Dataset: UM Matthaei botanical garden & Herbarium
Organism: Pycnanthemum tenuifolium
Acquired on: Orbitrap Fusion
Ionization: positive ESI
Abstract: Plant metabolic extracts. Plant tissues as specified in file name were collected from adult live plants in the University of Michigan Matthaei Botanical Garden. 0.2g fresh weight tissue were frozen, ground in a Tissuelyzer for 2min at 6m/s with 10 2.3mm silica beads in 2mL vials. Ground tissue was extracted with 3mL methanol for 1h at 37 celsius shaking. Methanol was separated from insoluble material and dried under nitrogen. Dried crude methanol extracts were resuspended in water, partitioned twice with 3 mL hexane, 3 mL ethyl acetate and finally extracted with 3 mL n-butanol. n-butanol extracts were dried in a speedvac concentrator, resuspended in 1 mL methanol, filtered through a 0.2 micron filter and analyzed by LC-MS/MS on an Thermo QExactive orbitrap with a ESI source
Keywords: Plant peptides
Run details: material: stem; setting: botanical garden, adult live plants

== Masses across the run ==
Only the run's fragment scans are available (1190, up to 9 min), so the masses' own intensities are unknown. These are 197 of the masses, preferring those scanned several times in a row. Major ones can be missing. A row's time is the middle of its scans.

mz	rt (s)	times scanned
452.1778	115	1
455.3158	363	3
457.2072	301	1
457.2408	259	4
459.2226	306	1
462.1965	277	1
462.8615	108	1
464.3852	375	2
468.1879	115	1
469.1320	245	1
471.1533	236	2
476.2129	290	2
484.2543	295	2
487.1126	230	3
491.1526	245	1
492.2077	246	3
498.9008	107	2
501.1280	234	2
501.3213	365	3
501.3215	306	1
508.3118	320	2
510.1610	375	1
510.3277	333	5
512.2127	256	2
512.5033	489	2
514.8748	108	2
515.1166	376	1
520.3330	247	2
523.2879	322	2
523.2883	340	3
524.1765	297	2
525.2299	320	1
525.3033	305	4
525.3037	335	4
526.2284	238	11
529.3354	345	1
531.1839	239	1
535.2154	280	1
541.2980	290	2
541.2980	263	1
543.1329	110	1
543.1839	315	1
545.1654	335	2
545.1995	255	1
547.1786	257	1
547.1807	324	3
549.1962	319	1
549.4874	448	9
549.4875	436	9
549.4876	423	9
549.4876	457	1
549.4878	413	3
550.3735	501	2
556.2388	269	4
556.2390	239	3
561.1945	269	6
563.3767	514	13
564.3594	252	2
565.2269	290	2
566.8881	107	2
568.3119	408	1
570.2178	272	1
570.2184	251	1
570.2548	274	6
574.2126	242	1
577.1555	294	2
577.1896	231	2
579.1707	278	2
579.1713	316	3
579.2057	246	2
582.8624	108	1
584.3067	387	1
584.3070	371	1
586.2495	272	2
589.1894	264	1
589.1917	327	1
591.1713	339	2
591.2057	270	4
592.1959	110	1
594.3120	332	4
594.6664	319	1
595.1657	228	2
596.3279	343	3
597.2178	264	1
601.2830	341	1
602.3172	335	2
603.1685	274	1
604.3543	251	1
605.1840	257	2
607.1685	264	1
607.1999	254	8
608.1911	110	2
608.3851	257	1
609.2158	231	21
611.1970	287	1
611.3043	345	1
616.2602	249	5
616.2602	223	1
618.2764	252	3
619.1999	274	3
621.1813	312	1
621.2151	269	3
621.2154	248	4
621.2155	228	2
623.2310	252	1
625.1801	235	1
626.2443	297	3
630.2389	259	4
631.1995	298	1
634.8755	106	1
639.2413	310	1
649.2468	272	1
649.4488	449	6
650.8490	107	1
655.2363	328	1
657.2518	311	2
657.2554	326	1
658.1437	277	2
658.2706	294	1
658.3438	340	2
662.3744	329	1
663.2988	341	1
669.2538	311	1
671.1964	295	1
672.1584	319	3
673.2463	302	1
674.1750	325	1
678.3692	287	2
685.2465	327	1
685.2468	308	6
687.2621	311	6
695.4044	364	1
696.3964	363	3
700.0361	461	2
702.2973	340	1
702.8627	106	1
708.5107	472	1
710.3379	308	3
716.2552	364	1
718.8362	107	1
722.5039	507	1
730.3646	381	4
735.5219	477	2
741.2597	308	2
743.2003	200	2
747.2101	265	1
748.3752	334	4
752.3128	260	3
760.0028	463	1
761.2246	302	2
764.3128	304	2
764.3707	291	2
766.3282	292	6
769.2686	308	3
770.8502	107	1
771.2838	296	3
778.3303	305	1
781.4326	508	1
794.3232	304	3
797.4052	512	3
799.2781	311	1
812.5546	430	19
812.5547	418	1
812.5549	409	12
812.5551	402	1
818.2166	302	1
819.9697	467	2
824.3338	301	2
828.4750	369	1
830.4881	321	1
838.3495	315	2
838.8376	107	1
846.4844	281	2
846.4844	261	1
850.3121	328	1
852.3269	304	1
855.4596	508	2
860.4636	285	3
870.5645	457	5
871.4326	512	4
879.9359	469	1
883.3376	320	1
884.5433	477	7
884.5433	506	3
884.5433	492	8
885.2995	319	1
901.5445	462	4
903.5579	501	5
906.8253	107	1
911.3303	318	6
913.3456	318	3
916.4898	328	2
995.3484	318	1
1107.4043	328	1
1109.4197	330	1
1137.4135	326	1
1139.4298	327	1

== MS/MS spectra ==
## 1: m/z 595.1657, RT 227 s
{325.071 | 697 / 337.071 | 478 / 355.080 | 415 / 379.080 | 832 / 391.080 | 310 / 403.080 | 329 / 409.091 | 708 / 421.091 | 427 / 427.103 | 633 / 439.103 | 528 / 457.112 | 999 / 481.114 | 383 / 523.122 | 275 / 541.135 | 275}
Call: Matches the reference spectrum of Vicenin 2. Formula C27H30O15, ion [M+H]+, structure O=c1cc(-c2ccc(O)cc2)oc2c(C3OC(CO)C(O)C(O)C3O)c(O)c(C3OC(CO)C(O)C(O)C3O)c(O)c12. (Phenylpropanoids and polyketides > Flavonoids).
Assigned peaks: 541.135 C27H25O12+ (3 H2O lost) | 523.122 C27H23O11+ | 481.114 C25H21O10+ | 457.112 C23H21O10+ | 427.103 C22H19O9+ | 355.080 C19H15O7+ | 337.071 C19H13O6+ | 325.071 C18H13O6+

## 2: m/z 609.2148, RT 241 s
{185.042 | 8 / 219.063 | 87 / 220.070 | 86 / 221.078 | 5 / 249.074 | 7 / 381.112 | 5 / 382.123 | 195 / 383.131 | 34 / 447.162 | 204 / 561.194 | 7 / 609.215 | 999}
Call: Ion C27H38NaO14+, likely [M+Na]+ of C27H38O14; structure open. Estimated probability 0.99. Class: Lignan glycosides.
Assigned peaks: 609.215 C27H38NaO14+ (precursor) | 447.162 C21H28NaO9+ | 383.131 C16H24NaO9+ | 382.123 C16H23NaO9+• | 220.070 C10H13NaO4+• | 219.063 C10H12NaO4+ | 185.042 C6H10NaO5+
Structure candidates for C27H38O14 [M+Na]+, most likely first: COc1cc(C(O)C(CO)Oc2c(OC)cc(CCCO)cc2OC2OC(CO)C(O)C(O)C2O)cc(OC)c1O (in silico) 0.08 | COc1cc(C(C)O)cc(OC)c1OC(CO)C(O)c1cc(OC)c(OC2OC(CO)C(O)C(O)C2O)c(OC)c1 (in silico) 0.06 | other 0.86

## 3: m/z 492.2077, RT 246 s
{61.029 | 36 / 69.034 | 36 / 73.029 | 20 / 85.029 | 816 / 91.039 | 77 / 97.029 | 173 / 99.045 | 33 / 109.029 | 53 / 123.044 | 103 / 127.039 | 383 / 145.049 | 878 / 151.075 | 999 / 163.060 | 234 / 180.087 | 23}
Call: Likely C=CCc1ccc(OC2OC(COC3OC(CO)C(O)C(O)C3O)C(O)C(O)C2O)c(O)c1 or a close isomer (C21H30O12, [M+NH4]+). Estimated probability 0.82. Class: Organooxygen compounds.
Assigned peaks: 163.060 C6H11O5+ | 151.075 C9H11O2+ | 145.049 C6H9O4+ | 127.039 C6H7O3+ | 123.044 C7H7O2+ | 109.029 C6H5O2+ | 97.029 C5H5O2+ | 91.039 C3H7O3+ | 85.029 C4H5O2+

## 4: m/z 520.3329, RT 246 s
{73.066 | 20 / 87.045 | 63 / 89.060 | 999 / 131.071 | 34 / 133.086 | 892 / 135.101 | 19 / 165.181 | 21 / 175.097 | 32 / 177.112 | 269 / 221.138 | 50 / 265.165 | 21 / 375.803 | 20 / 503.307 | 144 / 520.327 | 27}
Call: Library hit: undecaethylene glycol; C22H46O12; [M+NH4]+; C(COCCOCCOCCOCCOCCOCCOCCOCCOCCO)OCCO. Class: Organooxygen compounds.
Assigned peaks: 503.307 C22H47O12+ (NH3 lost) | 221.138 C10H21O5+ | 177.112 C8H17O4+ | 175.097 C8H15O4+ | 133.086 C6H13O3+ | 131.071 C6H11O3+ | 89.060 C4H9O2+ | 87.045 C4H7O2+ | 73.066 C4H9O+

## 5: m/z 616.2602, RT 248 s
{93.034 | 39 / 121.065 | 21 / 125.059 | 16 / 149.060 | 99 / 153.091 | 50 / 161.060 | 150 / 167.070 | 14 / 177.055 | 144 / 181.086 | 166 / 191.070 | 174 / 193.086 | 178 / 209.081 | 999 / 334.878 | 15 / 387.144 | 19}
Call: Tentatively COc1cc(C=CCO)cc(OC)c1OC(CO)C(O)c1cc(OC)c(OC2OC(CO)C(O)C(O)C2O)c(OC)c1 or a related isomer (C28H38O14, [M+NH4]+). Estimated probability 0.52. Class: Lignan glycosides.
Assigned peaks: 209.081 C11H13O4+ | 193.086 C11H13O3+ | 191.070 C11H11O3+ | 181.086 C10H13O3+ | 177.055 C10H9O3+ | 161.060 C10H9O2+ | 153.091 C9H13O2+ | 149.060 C9H9O2+
Structure candidates for C28H38O14 [M+NH4]+, most likely first: COc1cc(C=CCO)cc(OC)c1OC(CO)C(O)c1cc(OC)c(OC2OC(CO)C(O)C(O)C2O)c(OC)c1 0.11 | COc1cc(C(O)C(COC2OC(CO)C(O)C(O)C2O)Oc2c(OC)cc(C=CCO)cc2OC)cc(OC)c1O 0.09 | COc1cc(C(O)C(CO)Oc2c(OC)cc(C=CCOC3OC(CO)C(O)C(O)C3O)cc2OC)cc(OC)c1O 0.04 | COc1cc(C(O)C(COC2C(O)OC(CO)C(O)C2O)Oc2c(OC)cc(C=CCO)cc2OC)cc(OC)c1O 0.03 | other 0.73

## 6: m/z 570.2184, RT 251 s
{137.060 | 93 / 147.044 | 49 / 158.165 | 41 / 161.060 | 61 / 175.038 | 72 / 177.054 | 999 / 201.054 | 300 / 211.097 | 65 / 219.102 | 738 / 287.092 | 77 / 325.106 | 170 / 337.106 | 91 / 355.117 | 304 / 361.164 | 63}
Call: Tentatively COc1cc(C=CC(=O)O)ccc1OC(CO)C(O)c1ccc(OC2OC(CO)C(O)C(O)C2O)c(OC)c1 or a related isomer (C26H32O13, [M+NH4]+). Estimated probability 0.50.
Assigned peaks: 361.164 C20H25O6+ | 287.092 C16H15O5+ | 219.102 C13H15O3+ | 211.097 C11H15O4+ | 201.054 C12H9O3+ | 177.054 C10H9O3+ | 161.060 C10H9O2+ | 147.044 C9H7O2+ | 137.060 C8H9O2+

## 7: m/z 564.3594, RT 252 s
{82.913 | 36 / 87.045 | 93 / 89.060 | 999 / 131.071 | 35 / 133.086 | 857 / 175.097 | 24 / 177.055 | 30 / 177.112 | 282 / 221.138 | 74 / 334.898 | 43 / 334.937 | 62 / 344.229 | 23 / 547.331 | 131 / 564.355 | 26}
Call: Tentative: dodecaethylene glycol (C24H50O13, [M+NH4]+), C(COCCOCCOCCOCCOCCOCCO)OCCOCCOCCOCCOCCO, or a close isomer. (Organooxygen compounds).
Assigned peaks: 564.355 C24H54NO13+ (precursor) | 547.331 C24H51O13+ (NH3 lost) | 221.138 C10H21O5+ | 177.112 C8H17O4+ | 175.097 C8H15O4+ | 133.086 C6H13O3+ | 131.071 C6H11O3+ | 89.060 C4H9O2+ | 87.045 C4H7O2+

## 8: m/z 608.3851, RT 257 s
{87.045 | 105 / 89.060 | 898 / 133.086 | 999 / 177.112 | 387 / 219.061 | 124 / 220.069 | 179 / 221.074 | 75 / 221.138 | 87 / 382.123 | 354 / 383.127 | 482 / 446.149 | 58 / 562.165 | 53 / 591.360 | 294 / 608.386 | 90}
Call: Likely HO-PEG13-OH, OCCOCCOCCOCCOCCOCCOCCOCCOCCOCCOCCOCCOCCO (C26H54O14, [M+NH4]+). Estimated probability 0.71. Class: Organooxygen compounds.
Assigned peaks: 608.386 C26H58NO14+ (precursor) | 591.360 C26H55O14+ (NH3 lost) | 221.138 C10H21O5+ | 177.112 C8H17O4+ | 133.086 C6H13O3+ | 89.060 C4H9O2+ | 87.045 C4H7O2+
Structure candidates for C26H54O14 [M+NH4]+, most likely first: HO-PEG13-OH, OCCOCCOCCOCCOCCOCCOCCOCCOCCOCCOCCOCCOCCO 0.71 | other 0.29

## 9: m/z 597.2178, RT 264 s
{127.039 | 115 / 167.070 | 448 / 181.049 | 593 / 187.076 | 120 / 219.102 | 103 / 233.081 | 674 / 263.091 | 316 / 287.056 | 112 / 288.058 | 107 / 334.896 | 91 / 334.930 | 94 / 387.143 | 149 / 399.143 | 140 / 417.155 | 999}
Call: Tentatively COc1cc(C(=O)C2COC(c3cc(OC)c(OC4OC(CO)C(O)C(O)C4O)c(OC)c3)C2CO)cc(OC)c1O or a related isomer (C28H36O14, [M+H]+). Estimated probability 0.51. Class: Lignan glycosides.
Assigned peaks: 417.155 C22H25O8+ | 399.143 C22H23O7+ | 387.143 C21H23O7+ | 287.056 C15H11O6+ | 263.091 C14H15O5+ | 233.081 C13H13O4+ | 219.102 C13H15O3+ | 187.076 C12H11O2+ | 181.049 C9H9O4+ | 167.070 C9H11O3+ | 127.039 C6H7O3+

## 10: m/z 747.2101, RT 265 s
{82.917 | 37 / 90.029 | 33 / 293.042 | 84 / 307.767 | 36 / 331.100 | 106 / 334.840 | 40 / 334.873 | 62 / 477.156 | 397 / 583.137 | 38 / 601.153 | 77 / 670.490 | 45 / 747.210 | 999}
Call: Tentatively Ligustroflavone, CC1OC(OCC2OC(Oc3cc(O)c4c(=O)cc(-c5ccc(O)cc5)oc4c3)C(OC3OC(C)C(O)C(O)C3O)C(O)C2O)C(O)C(O)C1O or a related isomer (C33H40O18, [M+Na]+). Estimated probability 0.63. Class: Flavonoids.
Assigned peaks: 747.210 C33H40NaO18+ (precursor) | 601.153 C27H30NaO14+ | 477.156 C27H25O8+ | 331.100 C12H20NaO9+ | 293.042 C15H10NaO5+
Structure candidates for C33H40O18 [M+Na]+, most likely first: Ligustroflavone, CC1OC(OCC2OC(Oc3cc(O)c4c(=O)cc(-c5ccc(O)cc5)oc4c3)C(OC3OC(C)C(O)C(O)C3O)C(O)C2O)C(O)C(O)C1O 0.49 | CC1OC(OC2C(O)C(C)OC(OCC3OC(Oc4ccc(-c5cc(=O)c6c(O)cc(O)cc6o5)cc4)C(O)C(O)C3O)C2O)C(O)C(O)C1O 0.03 | other 0.48

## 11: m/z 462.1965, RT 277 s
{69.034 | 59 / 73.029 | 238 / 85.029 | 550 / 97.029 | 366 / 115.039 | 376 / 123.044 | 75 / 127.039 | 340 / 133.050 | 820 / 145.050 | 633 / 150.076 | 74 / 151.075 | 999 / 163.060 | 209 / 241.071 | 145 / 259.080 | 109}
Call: Tentatively C=CCc1ccc(O)c(OC2OC(COC3OCC(O)C(O)C3O)C(O)C(O)C2O)c1 or a related isomer (C20H28O11, [M+NH4]+). Estimated probability 0.51. Class: Organooxygen compounds.
Assigned peaks: 259.080 C11H15O7+ | 241.071 C11H13O6+ | 163.060 C6H11O5+ | 151.075 C9H11O2+ | 150.076 C5H12NO4+ | 145.050 C6H9O4+ | 133.050 C5H9O4+ | 127.039 C6H7O3+ | 123.044 C7H7O2+ | 115.039 C5H7O3+ | 97.029 C5H5O2+ | 85.029 C4H5O2+ | 73.029 C3H5O2+ | 69.034 C4H5O+
Structure candidates for C20H28O11 [M+NH4]+, most likely first: Forsythenside L, C=CCc1ccc(OC2OC(COC3OCC(O)C(O)C3O)C(O)C(O)C2O)c(O)c1 0.11 | C=CCc1ccc(O)c(OC2OC(COC3OCC(O)C(O)C3O)C(O)C(O)C2O)c1 0.11 | other 0.78

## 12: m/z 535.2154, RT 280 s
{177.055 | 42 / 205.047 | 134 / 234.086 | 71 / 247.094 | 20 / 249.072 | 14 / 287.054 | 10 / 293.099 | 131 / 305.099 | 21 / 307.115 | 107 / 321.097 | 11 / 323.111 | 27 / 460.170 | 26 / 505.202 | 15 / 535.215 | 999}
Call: Likely COc1cc(C(O)C(CO)Oc2c(OC)cc(CCCO)cc2OC)cc(OC)c1OC(CO)CO (C25H36O11, [M+Na]+). Estimated probability 0.71.
Assigned peaks: 535.215 C25H36NaO11+ (precursor) | 505.202 C24H34NaO10+ (CH2O lost) | 460.170 C22H29NaO9+• | 323.111 C14H20NaO7+ | 321.097 C16H17O7+ | 307.115 C14H20NaO6+ | 305.099 C14H18NaO6+ | 293.099 C13H18NaO6+ | 247.094 C12H16NaO4+ | 234.086 C11H15NaO4+• | 205.047 C9H10NaO4+ | 177.055 C10H9O3+
Structure candidates for C25H36O11 [M+Na]+, most likely first: COc1cc(C(O)C(CO)Oc2c(OC)cc(CCCO)cc2OC)cc(OC)c1OC(CO)CO 0.71 | other 0.29

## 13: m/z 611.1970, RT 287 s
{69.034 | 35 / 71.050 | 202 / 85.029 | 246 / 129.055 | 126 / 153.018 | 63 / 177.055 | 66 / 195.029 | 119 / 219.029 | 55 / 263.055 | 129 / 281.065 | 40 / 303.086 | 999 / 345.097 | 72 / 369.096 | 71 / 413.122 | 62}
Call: [M+H]+ of C28H34O15: Neohesperidin, COc1ccc(C2CC(=O)c3c(O)cc(OC4OC(CO)C(O)C(O)C4OC4OC(C)C(O)C(O)C4O)cc3O2)cc1O, or an isomer much like it. Estimated probability 1.00. Class: Flavonoids.
Assigned peaks: 413.122 C22H21O8+ | 369.096 C20H17O7+ | 345.097 C18H17O7+ | 303.086 C16H15O6+ | 281.065 C13H13O7+ | 263.055 C13H11O6+ | 219.029 C11H7O5+ | 195.029 C9H7O5+ | 177.055 C10H9O3+ | 153.018 C7H5O4+ | 129.055 C6H9O3+ | 85.029 C4H5O2+ | 71.050 C4H7O+

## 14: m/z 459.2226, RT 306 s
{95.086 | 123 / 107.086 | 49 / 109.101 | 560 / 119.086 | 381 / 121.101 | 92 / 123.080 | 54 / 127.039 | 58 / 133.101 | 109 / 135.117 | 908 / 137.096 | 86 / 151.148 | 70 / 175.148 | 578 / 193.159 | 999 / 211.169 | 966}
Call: Tentatively CC1=CC(=O)CC(C)(C)C1CCC(C)OC1OC(COC(=O)CC(=O)O)C(O)C(O)C1O or a related isomer (C22H34O10, [M+H]+). Estimated probability 0.70. Class: Fatty Acyls.
Assigned peaks: 211.169 C13H23O2+ | 193.159 C13H21O+ | 175.148 C13H19+ | 151.148 C11H19+ | 137.096 C9H13O+ | 135.117 C10H15+ | 133.101 C10H13+ | 127.039 C6H7O3+ | 123.080 C8H11O+ | 121.101 C9H13+ | 119.086 C9H11+ | 109.101 C8H13+ | 107.086 C8H11+ | 95.086 C7H11+

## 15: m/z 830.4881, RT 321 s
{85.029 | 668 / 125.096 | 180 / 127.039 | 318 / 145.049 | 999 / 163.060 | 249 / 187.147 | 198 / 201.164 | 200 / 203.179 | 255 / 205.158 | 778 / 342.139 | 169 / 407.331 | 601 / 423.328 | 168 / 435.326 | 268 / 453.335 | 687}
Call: Tentatively CC1(C)CCC2(C(=O)OC3OC(CO)C(O)C(O)C3OC3OC(CO)C(O)C(O)C3O)CCC3(C)C(=CCC4C5(C)CC(O)C(O)C(C)(C)C5CCC43C)C2C1O or a related isomer (C42H68O15, [M+NH4]+). Estimated probability 0.52. Class: Prenol lipids.
Assigned peaks: 453.335 C30H45O3+ | 435.326 C30H43O2+ | 423.328 C29H43O2+ | 407.331 C29H43O+ | 342.139 C12H24NO10+ | 205.158 C14H21O+ | 203.179 C15H23+ | 201.164 C15H21+ | 187.147 C14H19+ | 163.060 C6H11O5+ | 145.049 C6H9O4+ | 127.039 C6H7O3+ | 125.096 C8H13O+ | 85.029 C4H5O2+
Structure candidates for C42H68O15 [M+NH4]+, most likely first: CC1(C)CCC2(C(=O)OC3OC(CO)C(O)C(O)C3OC3OC(CO)C(O)C(O)C3O)CCC3(C)C(=CCC4C5(C)CC(O)C(O)C(C)(C)C5CCC43C)C2C1O 0.33 | CC1(C)CCC2(C(=O)OC3OC(COC4OC(CO)C(O)C(O)C4O)C(O)C(O)C3O)CCC3(C)C(=CCC4C5(C)CC(O)C(O)C(C)(C)C5CCC43C)C2C1O 0.03 | other 0.64

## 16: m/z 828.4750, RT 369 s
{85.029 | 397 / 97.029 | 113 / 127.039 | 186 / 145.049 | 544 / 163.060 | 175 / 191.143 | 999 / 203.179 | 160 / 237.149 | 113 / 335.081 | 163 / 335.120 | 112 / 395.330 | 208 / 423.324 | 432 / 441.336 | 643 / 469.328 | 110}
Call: Tentatively Dianoside A, CC1(C)CCC2(C(=O)OC3OC(CO)C(O)C(O)C3O)CCC3(C)C(=CCC4C5(C)CCC(OC6OC(CO)C(O)C(O)C6O)C(C)(C(=O)O)C5CCC43C)C2C1 or a related isomer (C42H66O15, [M+NH4]+). Estimated probability 0.52.
Assigned peaks: 441.336 C29H45O3+ | 395.330 C28H43O+ | 335.120 C10H23O12+ | 335.081 C9H19O13+ | 237.149 C14H21O3+ | 203.179 C15H23+ | 191.143 C13H19O+ | 163.060 C6H11O5+ | 145.049 C6H9O4+ | 127.039 C6H7O3+ | 97.029 C5H5O2+ | 85.029 C4H5O2+

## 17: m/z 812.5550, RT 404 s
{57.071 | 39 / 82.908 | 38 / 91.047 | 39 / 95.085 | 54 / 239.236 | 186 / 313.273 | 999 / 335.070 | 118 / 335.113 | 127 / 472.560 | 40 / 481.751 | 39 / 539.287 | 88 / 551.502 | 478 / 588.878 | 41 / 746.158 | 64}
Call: [M+NH4]+ of SQDG 16:0_16:0, C41H78O12S (rule-based lipid annotation).
Assigned peaks: 551.502 C35H67O4+ | 539.287 C25H47O10S+ | 335.113 C17H19O7+ | 313.273 C19H37O3+ | 239.236 C16H31O+ | 95.085 C7H11+

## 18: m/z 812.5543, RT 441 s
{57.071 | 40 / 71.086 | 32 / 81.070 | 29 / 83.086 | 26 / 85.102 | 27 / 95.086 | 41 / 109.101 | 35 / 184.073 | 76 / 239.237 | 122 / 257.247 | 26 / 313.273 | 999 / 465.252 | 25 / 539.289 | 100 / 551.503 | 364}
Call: Lipid: SQDG 16:0_16:0 (C41H78O12S, [M+NH4]+). Branching and the place of the chain on the backbone are not determined.
Assigned peaks: 551.503 C35H67O4+ | 539.289 C25H47O10S+ | 313.273 C19H37O3+ | 239.237 C16H31O+ | 95.086 C7H11+

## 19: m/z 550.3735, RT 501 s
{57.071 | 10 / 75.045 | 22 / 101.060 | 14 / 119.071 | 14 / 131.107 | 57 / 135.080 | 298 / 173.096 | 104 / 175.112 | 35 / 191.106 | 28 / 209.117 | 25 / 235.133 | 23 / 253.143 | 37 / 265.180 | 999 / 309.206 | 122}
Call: [M+NH4]+ of C31H48O7; best candidate, uncertain: CCCCOCCOCC(O)COc1ccc(C(C)(C)c2ccc(OCC(O)COCCCC)cc2)cc1. Estimated probability 0.65. Class: Benzene and substituted derivatives.
Assigned peaks: 309.206 C18H29O4+ | 265.180 C16H25O3+ | 173.096 C12H13O+ | 135.080 C9H11O+ | 131.107 C7H15O2+
Structure candidates for C31H48O7 [M+NH4]+, most likely first: CCCCOCCOCC(O)COc1ccc(C(C)(C)c2ccc(OCC(O)COCCCC)cc2)cc1 0.65 | CC(C)COCCOCC(O)COc1ccc(C(C)(C)c2ccc(OCC(O)COCC(C)C)cc2)cc1 (in silico) 0.03 | other 0.32

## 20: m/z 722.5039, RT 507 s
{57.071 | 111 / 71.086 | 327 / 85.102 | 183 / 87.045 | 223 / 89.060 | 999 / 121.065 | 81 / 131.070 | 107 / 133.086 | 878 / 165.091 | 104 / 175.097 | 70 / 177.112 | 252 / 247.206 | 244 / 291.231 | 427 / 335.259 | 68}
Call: Tentatively CCCCCCCCCc1ccc(OCCOCCOCCOCCOCCOCCOCCOCCOCCOCCOCCO)cc1 or a related isomer (C37H68O12, [M+NH4]+). Estimated probability 0.52. Class: Phenol ethers.
Assigned peaks: 335.259 C21H35O3+ | 291.231 C19H31O2+ | 247.206 C17H27O+ | 177.112 C8H17O4+ | 175.097 C8H15O4+ | 165.091 C10H13O2+ | 133.086 C6H13O3+ | 131.070 C6H11O3+ | 121.065 C8H9O+ | 89.060 C4H9O2+ | 87.045 C4H7O2+ | 85.102 C6H13+ | 71.086 C5H11+ | 57.071 C4H9+
Structure candidates for C37H68O12 [M+NH4]+, most likely first: CCCCCCCCCc1ccc(OCCOCCOCCOCCOCCOCCOCCOCCOCCOCCOCCO)cc1 0.37 | CCCCCCC(C)(C)c1ccc(OCCOCCOCCOCCOCCOCCOCCOCCOCCOCCOCCO)cc1 0.11 | CCC(C)CCC(CC)c1ccc(OCCOCCOCCOCCOCCOCCOCCOCCOCCOCCOCCO)cc1 0.06 | other 0.46

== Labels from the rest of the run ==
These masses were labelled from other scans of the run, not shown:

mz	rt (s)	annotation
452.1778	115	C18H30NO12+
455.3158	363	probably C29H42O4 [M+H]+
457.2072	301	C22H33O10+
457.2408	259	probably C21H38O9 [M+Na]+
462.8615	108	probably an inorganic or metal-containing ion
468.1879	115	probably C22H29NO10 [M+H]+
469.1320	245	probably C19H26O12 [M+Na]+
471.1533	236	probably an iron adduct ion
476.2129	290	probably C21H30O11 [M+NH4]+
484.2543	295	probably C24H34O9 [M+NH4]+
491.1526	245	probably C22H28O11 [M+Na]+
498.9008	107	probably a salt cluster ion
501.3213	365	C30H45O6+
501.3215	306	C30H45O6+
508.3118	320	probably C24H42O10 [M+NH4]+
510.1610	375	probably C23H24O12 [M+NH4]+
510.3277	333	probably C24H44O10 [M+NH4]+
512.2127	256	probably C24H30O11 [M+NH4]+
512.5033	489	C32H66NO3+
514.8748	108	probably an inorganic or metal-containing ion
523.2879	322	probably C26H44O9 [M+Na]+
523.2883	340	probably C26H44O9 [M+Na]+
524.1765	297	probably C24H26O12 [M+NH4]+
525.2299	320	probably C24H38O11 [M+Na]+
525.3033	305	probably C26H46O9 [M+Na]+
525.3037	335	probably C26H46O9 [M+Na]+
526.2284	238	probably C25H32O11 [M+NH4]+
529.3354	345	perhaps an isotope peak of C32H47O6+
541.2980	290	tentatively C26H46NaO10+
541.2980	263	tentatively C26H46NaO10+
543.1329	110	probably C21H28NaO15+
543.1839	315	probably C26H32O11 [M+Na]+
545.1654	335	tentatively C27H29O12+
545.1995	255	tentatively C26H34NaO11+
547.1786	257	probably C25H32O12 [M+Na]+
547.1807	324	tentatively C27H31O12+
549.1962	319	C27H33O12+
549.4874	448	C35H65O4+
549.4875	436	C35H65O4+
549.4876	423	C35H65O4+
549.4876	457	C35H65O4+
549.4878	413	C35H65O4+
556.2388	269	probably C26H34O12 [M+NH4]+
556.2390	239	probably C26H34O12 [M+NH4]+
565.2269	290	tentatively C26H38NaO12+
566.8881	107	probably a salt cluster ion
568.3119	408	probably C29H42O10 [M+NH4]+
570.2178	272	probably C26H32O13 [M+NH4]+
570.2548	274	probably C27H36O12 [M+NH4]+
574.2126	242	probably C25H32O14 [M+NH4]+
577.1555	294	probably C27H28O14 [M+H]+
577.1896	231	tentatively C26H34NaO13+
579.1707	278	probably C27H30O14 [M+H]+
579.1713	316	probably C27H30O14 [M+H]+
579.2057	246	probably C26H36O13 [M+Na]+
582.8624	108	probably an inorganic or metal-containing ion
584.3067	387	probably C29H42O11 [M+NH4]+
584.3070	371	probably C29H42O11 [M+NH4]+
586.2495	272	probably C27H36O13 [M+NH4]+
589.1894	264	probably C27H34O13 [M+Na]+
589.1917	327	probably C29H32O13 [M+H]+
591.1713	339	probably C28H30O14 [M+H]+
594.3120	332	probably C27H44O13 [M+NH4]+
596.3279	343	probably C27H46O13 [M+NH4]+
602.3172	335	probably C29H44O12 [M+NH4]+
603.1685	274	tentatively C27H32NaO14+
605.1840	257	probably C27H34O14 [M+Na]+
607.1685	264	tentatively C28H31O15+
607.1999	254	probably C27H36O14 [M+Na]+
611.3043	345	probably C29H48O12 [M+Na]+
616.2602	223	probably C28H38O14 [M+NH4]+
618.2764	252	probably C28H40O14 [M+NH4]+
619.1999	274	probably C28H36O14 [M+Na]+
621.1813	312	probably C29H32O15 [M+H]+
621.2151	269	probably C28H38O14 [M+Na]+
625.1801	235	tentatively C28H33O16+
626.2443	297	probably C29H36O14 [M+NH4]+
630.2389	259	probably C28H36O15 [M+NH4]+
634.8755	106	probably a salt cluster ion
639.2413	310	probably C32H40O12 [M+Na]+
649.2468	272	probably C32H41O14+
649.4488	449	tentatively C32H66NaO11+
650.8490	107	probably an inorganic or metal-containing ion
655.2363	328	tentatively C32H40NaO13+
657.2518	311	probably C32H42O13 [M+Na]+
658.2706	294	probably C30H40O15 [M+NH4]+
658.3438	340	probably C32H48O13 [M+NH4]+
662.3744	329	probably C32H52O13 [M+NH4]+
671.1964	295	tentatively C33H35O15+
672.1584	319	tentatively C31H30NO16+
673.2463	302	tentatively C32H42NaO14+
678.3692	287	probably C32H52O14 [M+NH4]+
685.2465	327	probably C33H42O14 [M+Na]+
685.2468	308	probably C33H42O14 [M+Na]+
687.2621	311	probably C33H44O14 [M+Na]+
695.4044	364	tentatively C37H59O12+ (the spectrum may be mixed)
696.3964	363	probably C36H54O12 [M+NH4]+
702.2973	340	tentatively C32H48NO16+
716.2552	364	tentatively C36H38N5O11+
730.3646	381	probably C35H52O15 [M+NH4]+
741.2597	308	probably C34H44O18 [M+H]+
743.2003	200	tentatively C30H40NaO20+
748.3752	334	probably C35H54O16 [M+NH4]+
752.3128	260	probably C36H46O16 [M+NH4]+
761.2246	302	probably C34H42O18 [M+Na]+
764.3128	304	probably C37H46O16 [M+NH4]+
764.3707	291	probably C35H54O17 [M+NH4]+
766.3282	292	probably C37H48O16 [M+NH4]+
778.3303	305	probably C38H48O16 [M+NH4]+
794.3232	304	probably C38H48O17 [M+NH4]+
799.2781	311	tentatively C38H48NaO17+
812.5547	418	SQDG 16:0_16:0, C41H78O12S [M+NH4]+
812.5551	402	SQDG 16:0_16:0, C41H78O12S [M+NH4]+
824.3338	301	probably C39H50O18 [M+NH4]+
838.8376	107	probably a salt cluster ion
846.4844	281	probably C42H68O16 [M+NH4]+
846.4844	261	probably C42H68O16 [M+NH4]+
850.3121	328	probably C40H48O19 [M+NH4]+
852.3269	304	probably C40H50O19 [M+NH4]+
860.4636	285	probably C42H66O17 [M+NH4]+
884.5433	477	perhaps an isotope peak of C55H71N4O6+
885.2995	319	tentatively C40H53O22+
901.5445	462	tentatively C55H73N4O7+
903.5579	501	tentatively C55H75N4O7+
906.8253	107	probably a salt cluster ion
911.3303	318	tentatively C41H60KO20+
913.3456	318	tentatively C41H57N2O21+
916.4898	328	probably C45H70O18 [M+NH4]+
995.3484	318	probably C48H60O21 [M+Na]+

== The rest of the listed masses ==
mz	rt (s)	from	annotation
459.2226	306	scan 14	tentatively CC1=CC(=O)CC(C)(C)C1CCC(C)OC1OC(COC(=O)CC(=O)O)C(O)C(O)C1O or an isomer, C22H34O10 [M+H]+
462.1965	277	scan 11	tentatively C=CCc1ccc(O)c(OC2OC(COC3OCC(O)C(O)C3O)C(O)C(O)C2O)c1 or an isomer, C20H28O11 [M+NH4]+
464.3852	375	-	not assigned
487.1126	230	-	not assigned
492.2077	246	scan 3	likely C=CCc1ccc(OC2OC(COC3OC(CO)C(O)C(O)C3O)C(O)C(O)C2O)c(O)c1 or an isomer, C21H30O12 [M+NH4]+
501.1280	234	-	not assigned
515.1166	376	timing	probably [M+Na]+ of the molecule that gives 510.1610 (C23H24O12)
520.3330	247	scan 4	putatively undecaethylene glycol, C22H46O12 [M+NH4]+, usually a lab contaminant
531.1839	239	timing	probably [M+Na]+ of the molecule that gives 526.2284 (C25H32O11)
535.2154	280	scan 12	likely COc1cc(C(O)C(CO)Oc2c(OC)cc(CCCO)cc2OC)cc(OC)c1OC(CO)CO, C25H36O11 [M+Na]+
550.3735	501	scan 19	tentatively CCCCOCCOCC(O)COc1ccc(C(C)(C)c2ccc(OCC(O)COCCCC)cc2)cc1, C31H48O7 [M+NH4]+, usually a lab contaminant
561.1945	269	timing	probably [M+Na]+ of the molecule that gives 556.2388 (C26H34O12)
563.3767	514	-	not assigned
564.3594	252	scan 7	tentatively dodecaethylene glycol or an isomer, C24H50O13 [M+NH4]+, usually a lab contaminant
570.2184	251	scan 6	tentatively COc1cc(C=CC(=O)O)ccc1OC(CO)C(O)c1ccc(OC2OC(CO)C(O)C(O)C2O)c(OC)c1 or an isomer, C26H32O13 [M+NH4]+
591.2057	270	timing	probably [M+Na]+ of the molecule that gives 586.2495 (C27H36O13)
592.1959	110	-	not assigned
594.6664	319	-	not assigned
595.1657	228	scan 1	putatively Vicenin 2, C27H30O15 [M+H]+
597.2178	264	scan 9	tentatively COc1cc(C(=O)C2COC(c3cc(OC)c(OC4OC(CO)C(O)C(O)C4O)c(OC)c3)C2CO)cc(OC)c1O or an isomer, C28H36O14 [M+H]+
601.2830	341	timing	probably [M+Na]+ of the molecule that gives 596.3279 (C27H46O13)
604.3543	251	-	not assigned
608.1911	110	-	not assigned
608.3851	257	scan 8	likely HO-PEG13-OH, C26H54O14 [M+NH4]+, usually a lab contaminant
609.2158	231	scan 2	probably C27H38O14 [M+Na]+
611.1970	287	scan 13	Neohesperidin or an isomer, C28H34O15 [M+H]+
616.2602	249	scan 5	tentatively COc1cc(C=CCO)cc(OC)c1OC(CO)C(O)c1cc(OC)c(OC2OC(CO)C(O)C(O)C2O)c(OC)c1 or an isomer, C28H38O14 [M+NH4]+
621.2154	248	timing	probably [M+Na]+ of the molecule that gives 616.2602 (C28H38O14)
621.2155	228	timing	probably [M+Na]+ of the molecule that gives 616.2602 (C28H38O14)
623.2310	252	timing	probably [M+Na]+ of the molecule that gives 618.2764 (C28H40O14)
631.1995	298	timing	probably [M+Na]+ of the molecule that gives 626.2443 (C29H36O14)
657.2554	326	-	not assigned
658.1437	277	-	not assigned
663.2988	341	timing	probably [M+Na]+ of the molecule that gives 658.3438 (C32H48O13)
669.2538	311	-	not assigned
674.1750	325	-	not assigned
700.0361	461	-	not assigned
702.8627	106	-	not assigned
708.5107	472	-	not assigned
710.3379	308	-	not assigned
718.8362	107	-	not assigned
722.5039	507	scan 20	tentatively CCCCCCCCCc1ccc(OCCOCCOCCOCCOCCOCCOCCOCCOCCOCCOCCO)cc1 or an isomer, C37H68O12 [M+NH4]+, usually a lab contaminant
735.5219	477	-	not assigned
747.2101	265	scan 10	tentatively Ligustroflavone or an isomer, C33H40O18 [M+Na]+
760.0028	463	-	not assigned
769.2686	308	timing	probably [M+Na]+ of the molecule that gives 764.3128 (C37H46O16)
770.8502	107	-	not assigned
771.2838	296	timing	probably [M+Na]+ of the molecule that gives 766.3282 (C37H48O16)
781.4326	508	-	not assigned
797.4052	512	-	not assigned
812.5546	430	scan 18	SQDG 16:0_16:0, C41H78O12S [M+NH4]+
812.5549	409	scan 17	SQDG 16:0_16:0, C41H78O12S [M+NH4]+
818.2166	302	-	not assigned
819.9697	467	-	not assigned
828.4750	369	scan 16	tentatively Dianoside A or an isomer, C42H66O15 [M+NH4]+
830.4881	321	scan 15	tentatively CC1(C)CCC2(C(=O)OC3OC(CO)C(O)C(O)C3OC3OC(CO)C(O)C(O)C3O)CCC3(C)C(=CCC4C5(C)CC(O)C(O)C(C)(C)C5CCC43C)C2C1O or an isomer, C42H68O15 [M+NH4]+
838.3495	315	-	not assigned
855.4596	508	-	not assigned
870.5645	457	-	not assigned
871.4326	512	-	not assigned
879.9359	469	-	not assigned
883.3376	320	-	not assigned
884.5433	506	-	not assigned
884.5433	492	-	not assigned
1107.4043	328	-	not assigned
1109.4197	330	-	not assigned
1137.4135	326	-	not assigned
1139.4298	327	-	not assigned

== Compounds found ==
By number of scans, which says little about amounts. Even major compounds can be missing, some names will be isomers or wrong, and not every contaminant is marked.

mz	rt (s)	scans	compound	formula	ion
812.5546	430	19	SQDG 16:0_16:0	C41H78O12S	[M+NH4]+
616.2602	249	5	tentatively COc1cc(C=CCO)cc(OC)c1OC(CO)C(O)c1cc(OC)c(OC2OC(CO)C(O)C(O)C2O)c(OC)c1 or an isomer	C28H38O14	[M+NH4]+
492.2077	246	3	likely C=CCc1ccc(OC2OC(COC3OC(CO)C(O)C(O)C3O)C(O)C(O)C2O)c(O)c1 or an isomer	C21H30O12	[M+NH4]+
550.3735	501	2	tentatively CCCCOCCOCC(O)COc1ccc(C(C)(C)c2ccc(OCC(O)COCCCC)cc2)cc1, usually a lab contaminant	C31H48O7	[M+NH4]+
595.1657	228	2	putatively Vicenin 2	C27H30O15	[M+H]+
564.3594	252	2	tentatively dodecaethylene glycol or an isomer, usually a lab contaminant	C24H50O13	[M+NH4]+
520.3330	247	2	putatively undecaethylene glycol, usually a lab contaminant	C22H46O12	[M+NH4]+
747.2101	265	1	tentatively Ligustroflavone or an isomer	C33H40O18	[M+Na]+
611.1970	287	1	Neohesperidin or an isomer	C28H34O15	[M+H]+
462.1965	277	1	tentatively C=CCc1ccc(O)c(OC2OC(COC3OCC(O)C(O)C3O)C(O)C(O)C2O)c1 or an isomer	C20H28O11	[M+NH4]+
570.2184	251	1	tentatively COc1cc(C=CC(=O)O)ccc1OC(CO)C(O)c1ccc(OC2OC(CO)C(O)C(O)C2O)c(OC)c1 or an isomer	C26H32O13	[M+NH4]+
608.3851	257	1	likely HO-PEG13-OH, usually a lab contaminant	C26H54O14	[M+NH4]+
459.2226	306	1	tentatively CC1=CC(=O)CC(C)(C)C1CCC(C)OC1OC(COC(=O)CC(=O)O)C(O)C(O)C1O or an isomer	C22H34O10	[M+H]+
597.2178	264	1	tentatively COc1cc(C(=O)C2COC(c3cc(OC)c(OC4OC(CO)C(O)C(O)C4O)c(OC)c3)C2CO)cc(OC)c1O or an isomer	C28H36O14	[M+H]+
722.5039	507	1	tentatively CCCCCCCCCc1ccc(OCCOCCOCCOCCOCCOCCOCCOCCOCCOCCOCCO)cc1 or an isomer, usually a lab contaminant	C37H68O12	[M+NH4]+
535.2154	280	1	likely COc1cc(C(O)C(CO)Oc2c(OC)cc(CCCO)cc2OC)cc(OC)c1OC(CO)CO	C25H36O11	[M+Na]+
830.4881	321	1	tentatively CC1(C)CCC2(C(=O)OC3OC(CO)C(O)C(O)C3OC3OC(CO)C(O)C(O)C3O)CCC3(C)C(=CCC4C5(C)CC(O)C(O)C(C)(C)C5CCC43C)C2C1O or an isomer	C42H68O15	[M+NH4]+
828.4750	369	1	tentatively Dianoside A or an isomer	C42H66O15	[M+NH4]+